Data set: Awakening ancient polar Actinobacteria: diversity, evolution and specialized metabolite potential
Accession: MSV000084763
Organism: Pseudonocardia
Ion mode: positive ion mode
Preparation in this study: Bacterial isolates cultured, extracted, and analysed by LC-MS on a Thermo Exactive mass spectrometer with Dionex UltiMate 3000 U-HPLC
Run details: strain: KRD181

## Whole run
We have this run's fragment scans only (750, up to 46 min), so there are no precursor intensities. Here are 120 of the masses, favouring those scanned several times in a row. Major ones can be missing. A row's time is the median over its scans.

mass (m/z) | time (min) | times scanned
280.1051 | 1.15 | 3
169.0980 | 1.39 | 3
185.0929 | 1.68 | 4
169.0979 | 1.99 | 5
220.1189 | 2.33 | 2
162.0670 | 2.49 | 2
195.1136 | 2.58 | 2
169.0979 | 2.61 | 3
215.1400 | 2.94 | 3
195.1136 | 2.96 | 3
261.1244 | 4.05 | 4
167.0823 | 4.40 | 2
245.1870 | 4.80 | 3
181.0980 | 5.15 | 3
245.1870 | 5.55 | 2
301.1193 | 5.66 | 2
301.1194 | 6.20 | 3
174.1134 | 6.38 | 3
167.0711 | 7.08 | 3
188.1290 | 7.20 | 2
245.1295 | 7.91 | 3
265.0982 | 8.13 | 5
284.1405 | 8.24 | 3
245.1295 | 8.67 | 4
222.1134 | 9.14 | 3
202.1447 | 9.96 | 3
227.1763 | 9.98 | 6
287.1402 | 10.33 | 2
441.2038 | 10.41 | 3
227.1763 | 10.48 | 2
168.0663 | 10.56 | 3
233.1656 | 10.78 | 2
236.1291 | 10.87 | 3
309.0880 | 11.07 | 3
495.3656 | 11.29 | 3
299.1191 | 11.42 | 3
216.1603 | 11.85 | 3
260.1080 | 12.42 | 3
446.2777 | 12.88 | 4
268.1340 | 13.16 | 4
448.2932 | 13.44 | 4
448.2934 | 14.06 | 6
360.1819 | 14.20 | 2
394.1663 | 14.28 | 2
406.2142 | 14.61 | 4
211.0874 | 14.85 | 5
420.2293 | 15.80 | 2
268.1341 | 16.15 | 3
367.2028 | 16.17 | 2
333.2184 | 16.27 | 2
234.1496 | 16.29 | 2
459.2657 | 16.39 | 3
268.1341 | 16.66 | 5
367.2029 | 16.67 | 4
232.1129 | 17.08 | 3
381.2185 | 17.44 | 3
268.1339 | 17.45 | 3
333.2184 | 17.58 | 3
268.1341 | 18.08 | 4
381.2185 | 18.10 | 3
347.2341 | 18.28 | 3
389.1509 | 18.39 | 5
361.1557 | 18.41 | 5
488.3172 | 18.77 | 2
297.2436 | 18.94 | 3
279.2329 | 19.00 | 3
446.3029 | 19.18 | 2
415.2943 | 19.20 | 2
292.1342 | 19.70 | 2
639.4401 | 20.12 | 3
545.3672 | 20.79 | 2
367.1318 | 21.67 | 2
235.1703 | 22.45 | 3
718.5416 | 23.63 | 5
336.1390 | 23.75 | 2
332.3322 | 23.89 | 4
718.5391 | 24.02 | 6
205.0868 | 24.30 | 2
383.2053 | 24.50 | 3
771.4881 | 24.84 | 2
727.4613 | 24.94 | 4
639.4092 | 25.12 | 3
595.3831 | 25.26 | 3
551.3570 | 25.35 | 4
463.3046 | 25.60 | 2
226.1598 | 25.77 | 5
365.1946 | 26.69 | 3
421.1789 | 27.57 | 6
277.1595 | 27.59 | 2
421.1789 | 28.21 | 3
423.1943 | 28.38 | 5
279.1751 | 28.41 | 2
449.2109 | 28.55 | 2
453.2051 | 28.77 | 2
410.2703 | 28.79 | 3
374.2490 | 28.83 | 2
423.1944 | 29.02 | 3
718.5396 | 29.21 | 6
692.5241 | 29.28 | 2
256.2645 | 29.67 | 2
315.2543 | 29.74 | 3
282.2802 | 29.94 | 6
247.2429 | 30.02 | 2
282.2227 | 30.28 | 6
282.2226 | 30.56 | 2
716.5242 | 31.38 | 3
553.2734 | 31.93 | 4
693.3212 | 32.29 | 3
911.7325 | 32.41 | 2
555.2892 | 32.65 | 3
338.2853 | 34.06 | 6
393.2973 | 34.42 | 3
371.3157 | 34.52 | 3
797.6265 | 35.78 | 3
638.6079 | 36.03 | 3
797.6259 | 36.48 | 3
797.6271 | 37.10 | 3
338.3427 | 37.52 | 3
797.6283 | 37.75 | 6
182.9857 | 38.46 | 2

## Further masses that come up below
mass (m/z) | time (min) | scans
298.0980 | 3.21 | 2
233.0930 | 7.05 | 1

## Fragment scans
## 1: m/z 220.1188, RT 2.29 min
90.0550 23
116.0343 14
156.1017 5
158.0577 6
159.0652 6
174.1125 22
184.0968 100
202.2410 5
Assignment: Neutral formula C9H17NO5 ([M+H]+); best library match pantothenic acid, SMILES C(O)C(C)(C)C(O)C(=O)NCCC(=O)O.
Peak formulas, by exact mass: 90.0550 C3H8NO2+; 116.0343 C4H6NO3+ (piece *C(=O)NCCC(=O)O); 156.1017 C8H14NO2+ (loss of CH2O2 + H2O); 174.1125 C8H16NO3+ (loss of CH2O2); 184.0968 C9H14NO3+ (loss of 2 H2O)

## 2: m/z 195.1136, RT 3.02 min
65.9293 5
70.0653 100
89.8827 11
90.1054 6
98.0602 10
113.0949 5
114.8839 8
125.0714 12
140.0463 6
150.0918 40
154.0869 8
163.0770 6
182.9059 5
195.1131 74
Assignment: Tentatively O=C1C2CCCN2C(=O)C2CCCN12 or a related isomer (C10H14N2O2, [M+H]+). (p = 0.66).
Peak formulas, by exact mass: 70.0653 C4H8N+; 98.0602 C5H8NO+ (loss of C5H7NO); 125.0714 C6H9N2O+ (loss of C4H6O); 150.0918 C9H12NO+ (loss of CH3NO); 154.0869 C8H12NO2+ (loss of C2H3N); 195.1131 C10H15N2O2+ precursor

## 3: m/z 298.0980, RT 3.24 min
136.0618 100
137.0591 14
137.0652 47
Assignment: Likely 5'-methylthioadenosine, CSCC1OC(n2cnc3c(N)ncnc32)C(O)C1O (C11H15N5O3S, [M+H]+). (p = 0.90).
Ranked candidates for C11H15N5O3S [M+H]+: 5'-methylthioadenosine, CSCC1OC(n2cnc3c(N)ncnc32)C(O)C1O: 0.90; something else: 0.10
Peak formulas, by exact mass: 136.0618 C5H6N5+ protonated adenine; 137.0591 C8H9O2+

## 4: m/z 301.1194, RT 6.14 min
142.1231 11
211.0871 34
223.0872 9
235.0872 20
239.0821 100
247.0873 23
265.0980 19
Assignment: [M+H]+ of C16H16N2O4; best candidate, uncertain: 3,4,5-trihydroxy-1-(9H-pyrido[3,4-b]indol-1-yl)pentan-1-one, O=C(CC(O)C(O)CO)c1nccc2c1[nH]c1ccccc12. (p = 0.54).
Ranked candidates for C16H16N2O4 [M+H]+: 3,4,5-trihydroxy-1-(9H-pyrido[3,4-b]indol-1-yl)pentan-1-one, O=C(CC(O)C(O)CO)c1nccc2c1[nH]c1ccccc12: 0.54; 3,4,5-trihydroxy-2-(9H-pyrido[3,4-b]indol-1-yl)pentanal, O=CC(c1nccc2c1[nH]c1ccccc12)C(O)C(O)CO: 0.08; something else: 0.38
Peak formulas, by exact mass: 211.0871 C13H11N2O+ (loss of C3H6O3); 223.0872 C14H11N2O+ (loss of C2H6O3); 235.0872 C15H11N2O+; 239.0821 C14H11N2O2+ (loss of C2H6O2); 247.0873 C16H11N2O+ (loss of 3 H2O); 265.0980 C16H13N2O2+ (loss of 2 H2O)

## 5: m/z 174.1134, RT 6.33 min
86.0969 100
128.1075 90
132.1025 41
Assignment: Tentatively N-acetyl-l-leucine, CC(=O)NC(CC(C)C)C(=O)O or a related isomer (C8H15NO3, [M+H]+). (p = 0.63). Likely class: Carboxylic acids and derivatives.
Peak formulas, by exact mass: 86.0969 C5H12N+ (loss of C3H4O3); 128.1075 C7H14NO+ (loss of CH2O2); 132.1025 C6H14NO2+ (loss of C2H2O)

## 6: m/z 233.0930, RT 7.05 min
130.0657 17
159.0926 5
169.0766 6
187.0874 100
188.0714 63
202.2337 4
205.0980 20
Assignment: [M+H]+ of C12H12N2O3; best candidate, uncertain: O=CNC(Cc1c[nH]c2ccccc12)C(=O)O. (p = 0.55).
Ranked candidates for C12H12N2O3 [M+H]+: O=CNC(Cc1c[nH]c2ccccc12)C(=O)O: 0.55; something else: 0.45
Peak formulas, by exact mass: 130.0657 C9H8N+; 159.0926 C10H11N2+ (loss of C2H2O3); 169.0766 C11H9N2+ (loss of CH2O2 + H2O); 187.0874 C11H11N2O+ (loss of CH2O2); 188.0714 C11H10NO2+ (loss of CH3NO); 205.0980 C11H13N2O2+ (loss of CO)

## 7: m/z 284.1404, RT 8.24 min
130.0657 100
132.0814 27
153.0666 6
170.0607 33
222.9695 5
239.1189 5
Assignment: [M+H]+ of cyclo(L-Trp-L-Pro) (C16H17N3O2); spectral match. O=C1NC(Cc2c[nH]c3ccccc23)C(=O)N2CCCC12.
Peak formulas, by exact mass: 130.0657 C9H8N+ indolylmethyl (quinolinium); 132.0814 C9H10N+ (piece *Cc1c[nH]c2ccccc12); 153.0666 C7H9N2O2+ (piece *C1NC(=O)C2CCCN2C1=O); 170.0607 C11H8NO+; 239.1189 C15H15N2O+ (loss of CH3NO)

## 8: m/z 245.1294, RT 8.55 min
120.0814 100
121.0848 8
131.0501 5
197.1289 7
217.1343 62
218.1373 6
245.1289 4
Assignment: [M+H]+ of C14H16N2O2: cyclo(L-Phe-D-Pro), O=C1NC(Cc2ccccc2)C(=O)N2CCCC12, or an isomer much like it. (p = 0.94).
Peak formulas, by exact mass: 120.0814 C8H10N+; 131.0501 C9H7O+; 217.1343 C13H17N2O+ (loss of CO); 245.1289 C14H17N2O2+ precursor

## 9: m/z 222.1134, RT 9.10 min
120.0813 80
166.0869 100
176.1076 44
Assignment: Likely 3-phenyl-2-(propanoylamino)propanoic acid, CCC(=O)NC(Cc1ccccc1)C(=O)O (C12H15NO3, [M+H]+). (p = 0.74).
Ranked candidates for C12H15NO3 [M+H]+: 3-phenyl-2-(propanoylamino)propanoic acid, CCC(=O)NC(Cc1ccccc1)C(=O)O: 0.74; something else: 0.26
Peak formulas, by exact mass: 120.0813 C8H10N+ phenylalanine immonium; 166.0869 C9H12NO2+ (piece *NC(Cc1ccccc1)C(=O)O); 176.1076 C11H14NO+ (loss of CH2O2)

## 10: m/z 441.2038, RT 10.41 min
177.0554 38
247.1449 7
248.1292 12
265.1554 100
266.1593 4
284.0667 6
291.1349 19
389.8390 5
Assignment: [M+H]+ of C24H28N2O6; best candidate, uncertain: Diferuloyl putrescine, COc1cc(C=CC(=O)NCCCCNC(=O)C=Cc2ccc(O)c(OC)c2)ccc1O. (p = 0.56).
Ranked candidates for C24H28N2O6 [M+H]+: Diferuloyl putrescine, COc1cc(C=CC(=O)NCCCCNC(=O)C=Cc2ccc(O)c(OC)c2)ccc1O: 0.56; COc1ccc(C=CC(=O)NCCCCNC(=O)C=Cc2ccc(OC)c(O)c2)cc1O: 0.04; something else: 0.40
Peak formulas, by exact mass: 177.0554 C10H9O3+; 247.1449 C14H19N2O2+; 248.1292 C14H18NO3+; 265.1554 C14H21N2O3+; 291.1349 C15H19N2O4+

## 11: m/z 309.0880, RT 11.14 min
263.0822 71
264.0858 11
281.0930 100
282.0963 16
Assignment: Likely Flazin, O=C(O)c1cc2c([nH]c3ccccc32)c(-c2ccc(CO)o2)n1 (C17H12N2O4, [M+H]+). (p = 0.76).
Ranked candidates for C17H12N2O4 [M+H]+: Flazin, O=C(O)c1cc2c([nH]c3ccccc32)c(-c2ccc(CO)o2)n1: 0.76; something else: 0.24
Peak formulas, by exact mass: 263.0822 C16H11N2O2+ (loss of CH2O2); 281.0930 C16H13N2O3+ (loss of CO)

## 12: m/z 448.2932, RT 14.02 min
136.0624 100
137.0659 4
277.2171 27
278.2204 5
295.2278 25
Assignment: Likely formula C23H37N5O4 ([M+H]+, ion C23H38N5O4+). (p = 0.76).
Peak formulas, by exact mass: 136.0624 C5H6N5+; 277.2171 C18H29O2+; 295.2278 C18H31O3+

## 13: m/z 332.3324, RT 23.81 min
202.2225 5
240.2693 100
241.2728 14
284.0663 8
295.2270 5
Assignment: [M]+ of C23H42N: Benzyl-dimethyl-tetradecylammonium, CCCCCCCCCCCCCC[N+](C)(C)Cc1ccccc1, or an isomer much like it. A better scan would help confirm this. (p = 0.90).
Peak formulas, by exact mass: 240.2693 C16H34N+ (loss of C7H8)

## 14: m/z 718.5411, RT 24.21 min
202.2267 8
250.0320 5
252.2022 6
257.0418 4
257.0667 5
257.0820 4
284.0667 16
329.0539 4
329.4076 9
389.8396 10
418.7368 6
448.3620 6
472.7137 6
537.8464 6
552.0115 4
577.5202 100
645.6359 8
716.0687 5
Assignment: Fragments are those of a phosphatidylethanolamine. Mass fits PE 34:1, C39H76NO8P, as [M+H]+.
Peak formulas, by exact mass: 257.0418 C7H14O8P+; 257.0820 C15H13O4+; 577.5202 C37H69O4+

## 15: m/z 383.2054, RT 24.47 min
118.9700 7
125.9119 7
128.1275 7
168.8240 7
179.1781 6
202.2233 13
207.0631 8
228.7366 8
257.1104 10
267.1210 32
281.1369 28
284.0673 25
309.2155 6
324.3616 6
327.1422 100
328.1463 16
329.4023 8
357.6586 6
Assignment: [M+Na]+ of C18H32O7; best candidate, uncertain: Tributyl citrate, CCCCOC(=O)CC(O)(CC(=O)OCCCC)C(=O)OCCCC. (p = 0.66).
Ranked candidates for C18H32O7 [M+Na]+: Tributyl citrate, CCCCOC(=O)CC(O)(CC(=O)OCCCC)C(=O)OCCCC: 0.66; C#CCOCCOCCOCCOCCOCCC(=O)OC(C)(C)C: 0.08; tris(2-methylpropyl) 2-hydroxypropane-1,2,3-tricarboxylate, CC(C)COC(=O)CC(O)(CC(=O)OCC(C)C)C(=O)OCC(C)C: 0.04; something else: 0.22
Peak formulas, by exact mass: 207.0631 C9H12NaO4+; 267.1210 C12H20NaO5+; 281.1369 C13H22NaO5+; 327.1422 C14H24NaO7+ (loss of C4H8)

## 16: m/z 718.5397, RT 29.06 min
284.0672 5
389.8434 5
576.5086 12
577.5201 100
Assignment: phosphatidylethanolamine; PE 34:1; C39H76NO8P; [M+H]+.
Peak formulas, by exact mass: 577.5201 C37H69O4+

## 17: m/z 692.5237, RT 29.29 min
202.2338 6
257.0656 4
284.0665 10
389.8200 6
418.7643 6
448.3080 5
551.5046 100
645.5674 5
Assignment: Level 3: PE 32:0 | C37H74NO8P | [M+H]+.
Peak formulas, by exact mass: 551.5046 C35H67O4+

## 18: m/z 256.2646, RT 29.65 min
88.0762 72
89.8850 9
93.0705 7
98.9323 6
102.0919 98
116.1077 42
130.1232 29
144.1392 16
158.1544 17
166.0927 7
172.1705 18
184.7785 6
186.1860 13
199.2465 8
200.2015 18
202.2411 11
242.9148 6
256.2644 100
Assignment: [M+H]+ of C16H33NO; probably amylamine-C11:0, CCCCCCCCCCC(=O)NCCCCC or a near isomer. (p = 0.72). Likely class: Fatty Acyls.
Peak formulas, by exact mass: 88.0762 C4H10NO+; 93.0705 C7H9+; 102.0919 C5H12NO+; 116.1077 C6H14NO+; 130.1232 C7H16NO+; 144.1392 C8H18NO+; 158.1544 C9H20NO+ (loss of C7H14); 172.1705 C10H22NO+ (loss of C6H12); 186.1860 C11H24NO+ (loss of C5H10); 200.2015 C12H26NO+ (loss of C4H8); 256.2644 C16H34NO+ precursor

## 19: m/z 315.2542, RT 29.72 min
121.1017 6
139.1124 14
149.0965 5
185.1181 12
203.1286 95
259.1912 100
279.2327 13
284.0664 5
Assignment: Likely Dibutyl sebacate, CCCCOC(=O)CCCCCCCCC(=O)OCCCC (C18H34O4, [M+H]+). (p = 0.84).
Ranked candidates for C18H34O4 [M+H]+: Dibutyl sebacate, CCCCOC(=O)CCCCCCCCC(=O)OCCCC: 0.84; something else: 0.16
Peak formulas, by exact mass: 121.1017 C9H13+; 139.1124 C9H15O+; 149.0965 C10H13O+; 185.1181 C10H17O3+; 203.1286 C10H19O4+; 259.1912 C14H27O4+ (piece *OC(=O)CCCCCCCCC(=O)OCCCC); 279.2327 C18H31O2+ (loss of 2 H2O)

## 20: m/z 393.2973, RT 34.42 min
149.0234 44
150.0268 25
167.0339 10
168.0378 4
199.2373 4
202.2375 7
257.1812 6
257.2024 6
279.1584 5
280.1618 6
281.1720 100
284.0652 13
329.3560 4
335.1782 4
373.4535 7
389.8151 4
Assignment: Tentatively Di(2-ethylhexyl) adipate, CCCCC(CC)COC(=O)CCCCC(=O)OCC(CC)CCCC or a related isomer (C22H42O4, [M+Na]+). A better scan would help confirm this. (p = 0.64).
Ranked candidates for C22H42O4 [M+Na]+: Di(2-ethylhexyl) adipate, CCCCC(CC)COC(=O)CCCCC(=O)OCC(CC)CCCC: 0.46; Dioctyl adipate, CCCCCCCCOC(=O)CCCCC(=O)OCCCCCCCC: 0.04; bis(6-methylheptyl) hexanedioate, CC(C)CCCCCOC(=O)CCCCC(=O)OCCCCCC(C)C: 0.03; something else: 0.47
Peak formulas, by exact mass: 279.1584 C14H24NaO4+; 281.1720 C14H26NaO4+

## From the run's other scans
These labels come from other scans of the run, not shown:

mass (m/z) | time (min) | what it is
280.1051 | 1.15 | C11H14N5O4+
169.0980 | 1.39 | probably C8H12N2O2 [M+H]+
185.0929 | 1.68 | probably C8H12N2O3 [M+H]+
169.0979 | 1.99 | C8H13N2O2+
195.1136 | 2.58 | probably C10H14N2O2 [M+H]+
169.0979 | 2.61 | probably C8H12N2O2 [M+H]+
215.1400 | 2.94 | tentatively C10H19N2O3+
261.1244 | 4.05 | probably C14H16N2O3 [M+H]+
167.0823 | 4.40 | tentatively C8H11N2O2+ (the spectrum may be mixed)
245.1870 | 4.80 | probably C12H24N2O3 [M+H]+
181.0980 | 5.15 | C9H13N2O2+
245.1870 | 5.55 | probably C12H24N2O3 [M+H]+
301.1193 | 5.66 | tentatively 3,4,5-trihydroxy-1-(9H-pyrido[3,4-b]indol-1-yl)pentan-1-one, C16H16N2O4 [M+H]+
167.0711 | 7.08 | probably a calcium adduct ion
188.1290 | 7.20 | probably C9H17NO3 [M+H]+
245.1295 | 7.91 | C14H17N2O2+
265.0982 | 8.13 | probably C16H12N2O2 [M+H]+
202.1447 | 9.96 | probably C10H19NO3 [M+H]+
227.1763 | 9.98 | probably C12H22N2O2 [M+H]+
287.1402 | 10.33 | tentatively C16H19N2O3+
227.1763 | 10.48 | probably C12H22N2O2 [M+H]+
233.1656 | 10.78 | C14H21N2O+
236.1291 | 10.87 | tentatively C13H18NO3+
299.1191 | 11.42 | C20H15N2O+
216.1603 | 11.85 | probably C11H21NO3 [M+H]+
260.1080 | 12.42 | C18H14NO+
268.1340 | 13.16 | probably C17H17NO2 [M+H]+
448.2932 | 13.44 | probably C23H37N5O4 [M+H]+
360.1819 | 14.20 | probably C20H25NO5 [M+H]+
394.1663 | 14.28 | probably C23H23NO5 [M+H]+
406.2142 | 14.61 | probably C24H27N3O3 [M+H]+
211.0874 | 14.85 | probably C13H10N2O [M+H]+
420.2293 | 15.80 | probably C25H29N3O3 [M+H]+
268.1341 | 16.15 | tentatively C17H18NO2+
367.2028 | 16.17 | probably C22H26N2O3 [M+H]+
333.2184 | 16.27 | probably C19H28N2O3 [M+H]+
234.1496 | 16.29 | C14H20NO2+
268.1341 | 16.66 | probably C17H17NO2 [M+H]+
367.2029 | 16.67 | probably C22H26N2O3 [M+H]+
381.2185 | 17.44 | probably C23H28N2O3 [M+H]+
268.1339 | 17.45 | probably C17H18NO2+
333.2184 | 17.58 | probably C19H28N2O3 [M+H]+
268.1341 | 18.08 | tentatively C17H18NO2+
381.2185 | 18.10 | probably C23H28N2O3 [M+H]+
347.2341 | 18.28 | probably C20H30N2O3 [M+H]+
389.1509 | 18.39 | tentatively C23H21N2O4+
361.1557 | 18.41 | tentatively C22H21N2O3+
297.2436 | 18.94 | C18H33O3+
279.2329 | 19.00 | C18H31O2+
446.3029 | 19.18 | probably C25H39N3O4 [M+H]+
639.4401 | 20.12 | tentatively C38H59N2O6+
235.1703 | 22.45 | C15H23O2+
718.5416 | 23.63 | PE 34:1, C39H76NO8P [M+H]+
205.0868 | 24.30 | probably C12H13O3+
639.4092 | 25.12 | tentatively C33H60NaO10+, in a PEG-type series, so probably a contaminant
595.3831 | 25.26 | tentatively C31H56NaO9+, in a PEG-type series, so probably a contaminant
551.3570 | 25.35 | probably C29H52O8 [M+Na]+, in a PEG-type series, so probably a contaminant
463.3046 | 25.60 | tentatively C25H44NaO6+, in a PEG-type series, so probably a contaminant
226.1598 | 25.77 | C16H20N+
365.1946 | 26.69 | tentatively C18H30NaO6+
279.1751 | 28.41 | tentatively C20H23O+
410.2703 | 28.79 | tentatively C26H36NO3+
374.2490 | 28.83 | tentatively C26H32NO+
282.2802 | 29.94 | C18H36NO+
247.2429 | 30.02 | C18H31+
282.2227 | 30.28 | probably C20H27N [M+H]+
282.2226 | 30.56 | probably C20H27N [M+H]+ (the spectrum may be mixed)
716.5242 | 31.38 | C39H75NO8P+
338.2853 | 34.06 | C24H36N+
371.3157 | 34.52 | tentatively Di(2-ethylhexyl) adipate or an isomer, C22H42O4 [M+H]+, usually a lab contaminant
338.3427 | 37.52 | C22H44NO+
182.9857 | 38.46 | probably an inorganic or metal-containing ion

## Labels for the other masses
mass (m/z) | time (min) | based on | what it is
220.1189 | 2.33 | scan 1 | putatively pantothenic acid, C9H17NO5 [M+H]+
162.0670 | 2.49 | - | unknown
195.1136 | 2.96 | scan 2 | tentatively O=C1C2CCCN2C(=O)C2CCCN12 or an isomer, C10H14N2O2 [M+H]+
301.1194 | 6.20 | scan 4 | tentatively 3,4,5-trihydroxy-1-(9H-pyrido[3,4-b]indol-1-yl)pentan-1-one, C16H16N2O4 [M+H]+
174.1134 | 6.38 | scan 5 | tentatively N-acetyl-l-leucine or an isomer, C8H15NO3 [M+H]+
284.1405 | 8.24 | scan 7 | putatively cyclo(L-Trp-L-Pro), C16H17N3O2 [M+H]+
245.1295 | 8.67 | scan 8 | cyclo(L-Phe-D-Pro) or an isomer, C14H16N2O2 [M+H]+
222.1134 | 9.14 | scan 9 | likely 3-phenyl-2-(propanoylamino)propanoic acid, C12H15NO3 [M+H]+
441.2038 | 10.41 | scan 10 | tentatively Diferuloyl putrescine, C24H28N2O6 [M+H]+
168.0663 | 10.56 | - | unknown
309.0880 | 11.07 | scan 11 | likely Flazin, C17H12N2O4 [M+H]+
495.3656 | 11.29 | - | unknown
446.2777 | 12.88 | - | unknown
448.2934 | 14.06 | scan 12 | probably C23H37N5O4 [M+H]+
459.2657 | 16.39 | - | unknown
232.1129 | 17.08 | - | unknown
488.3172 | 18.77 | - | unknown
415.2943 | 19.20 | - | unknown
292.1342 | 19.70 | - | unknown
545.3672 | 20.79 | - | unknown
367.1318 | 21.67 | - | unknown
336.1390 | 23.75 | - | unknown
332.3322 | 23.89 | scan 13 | likely Benzyl-dimethyl-tetradecylammonium or an isomer, C23H42N [M]+, usually a lab contaminant
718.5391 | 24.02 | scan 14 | PE 34:1, C39H76NO8P [M+H]+
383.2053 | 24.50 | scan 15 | tentatively Tributyl citrate, C18H32O7 [M+Na]+, usually a lab contaminant
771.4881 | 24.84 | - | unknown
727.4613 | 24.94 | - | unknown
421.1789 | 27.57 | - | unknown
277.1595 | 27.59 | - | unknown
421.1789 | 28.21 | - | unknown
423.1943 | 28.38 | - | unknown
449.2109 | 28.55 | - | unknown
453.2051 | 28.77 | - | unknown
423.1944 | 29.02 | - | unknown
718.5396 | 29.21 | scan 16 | PE 34:1, C39H76NO8P [M+H]+
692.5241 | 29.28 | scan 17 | PE 32:0, C37H74NO8P [M+H]+
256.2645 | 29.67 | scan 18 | likely amylamine-C11:0 or an isomer, C16H33NO [M+H]+
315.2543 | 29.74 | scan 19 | likely Dibutyl sebacate, C18H34O4 [M+H]+, usually a lab contaminant
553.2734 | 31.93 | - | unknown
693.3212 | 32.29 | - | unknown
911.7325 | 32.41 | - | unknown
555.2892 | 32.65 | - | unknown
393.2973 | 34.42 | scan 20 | tentatively Di(2-ethylhexyl) adipate or an isomer, C22H42O4 [M+Na]+, usually a lab contaminant
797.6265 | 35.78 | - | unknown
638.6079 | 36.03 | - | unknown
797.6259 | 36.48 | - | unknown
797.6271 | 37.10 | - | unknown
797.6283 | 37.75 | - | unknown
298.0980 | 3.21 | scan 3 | likely 5'-methylthioadenosine, C11H15N5O3S [M+H]+
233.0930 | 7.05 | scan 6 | tentatively O=CNC(Cc1c[nH]c2ccccc12)C(=O)O, C12H12N2O3 [M+H]+

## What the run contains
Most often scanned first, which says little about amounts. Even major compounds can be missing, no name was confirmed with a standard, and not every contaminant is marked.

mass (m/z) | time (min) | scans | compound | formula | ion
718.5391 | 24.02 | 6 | PE 34:1 | C39H76NO8P | [M+H]+
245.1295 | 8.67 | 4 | cyclo(L-Phe-D-Pro) or an isomer | C14H16N2O2 | [M+H]+
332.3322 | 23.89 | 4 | likely Benzyl-dimethyl-tetradecylammonium or an isomer, usually a lab contaminant | C23H42N | [M]+
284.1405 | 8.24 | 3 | putatively cyclo(L-Trp-L-Pro) | C16H17N3O2 | [M+H]+
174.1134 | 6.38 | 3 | tentatively N-acetyl-l-leucine or an isomer | C8H15NO3 | [M+H]+
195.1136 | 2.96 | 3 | tentatively O=C1C2CCCN2C(=O)C2CCCN12 or an isomer | C10H14N2O2 | [M+H]+
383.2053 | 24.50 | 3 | tentatively Tributyl citrate, usually a lab contaminant | C18H32O7 | [M+Na]+
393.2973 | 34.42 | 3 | tentatively Di(2-ethylhexyl) adipate or an isomer, usually a lab contaminant | C22H42O4 | [M+Na]+
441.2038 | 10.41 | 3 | tentatively Diferuloyl putrescine | C24H28N2O6 | [M+H]+
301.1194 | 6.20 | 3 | tentatively 3,4,5-trihydroxy-1-(9H-pyrido[3,4-b]indol-1-yl)pentan-1-one | C16H16N2O4 | [M+H]+
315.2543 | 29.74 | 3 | likely Dibutyl sebacate, usually a lab contaminant | C18H34O4 | [M+H]+
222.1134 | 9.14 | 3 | likely 3-phenyl-2-(propanoylamino)propanoic acid | C12H15NO3 | [M+H]+
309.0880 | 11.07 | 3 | likely Flazin | C17H12N2O4 | [M+H]+
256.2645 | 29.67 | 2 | likely amylamine-C11:0 or an isomer | C16H33NO | [M+H]+
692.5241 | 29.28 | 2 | PE 32:0 | C37H74NO8P | [M+H]+
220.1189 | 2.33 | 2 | putatively pantothenic acid | C9H17NO5 | [M+H]+
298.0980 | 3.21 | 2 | likely 5'-methylthioadenosine | C11H15N5O3S | [M+H]+
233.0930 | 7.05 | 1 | tentatively O=CNC(Cc1c[nH]c2ccccc12)C(=O)O | C12H12N2O3 | [M+H]+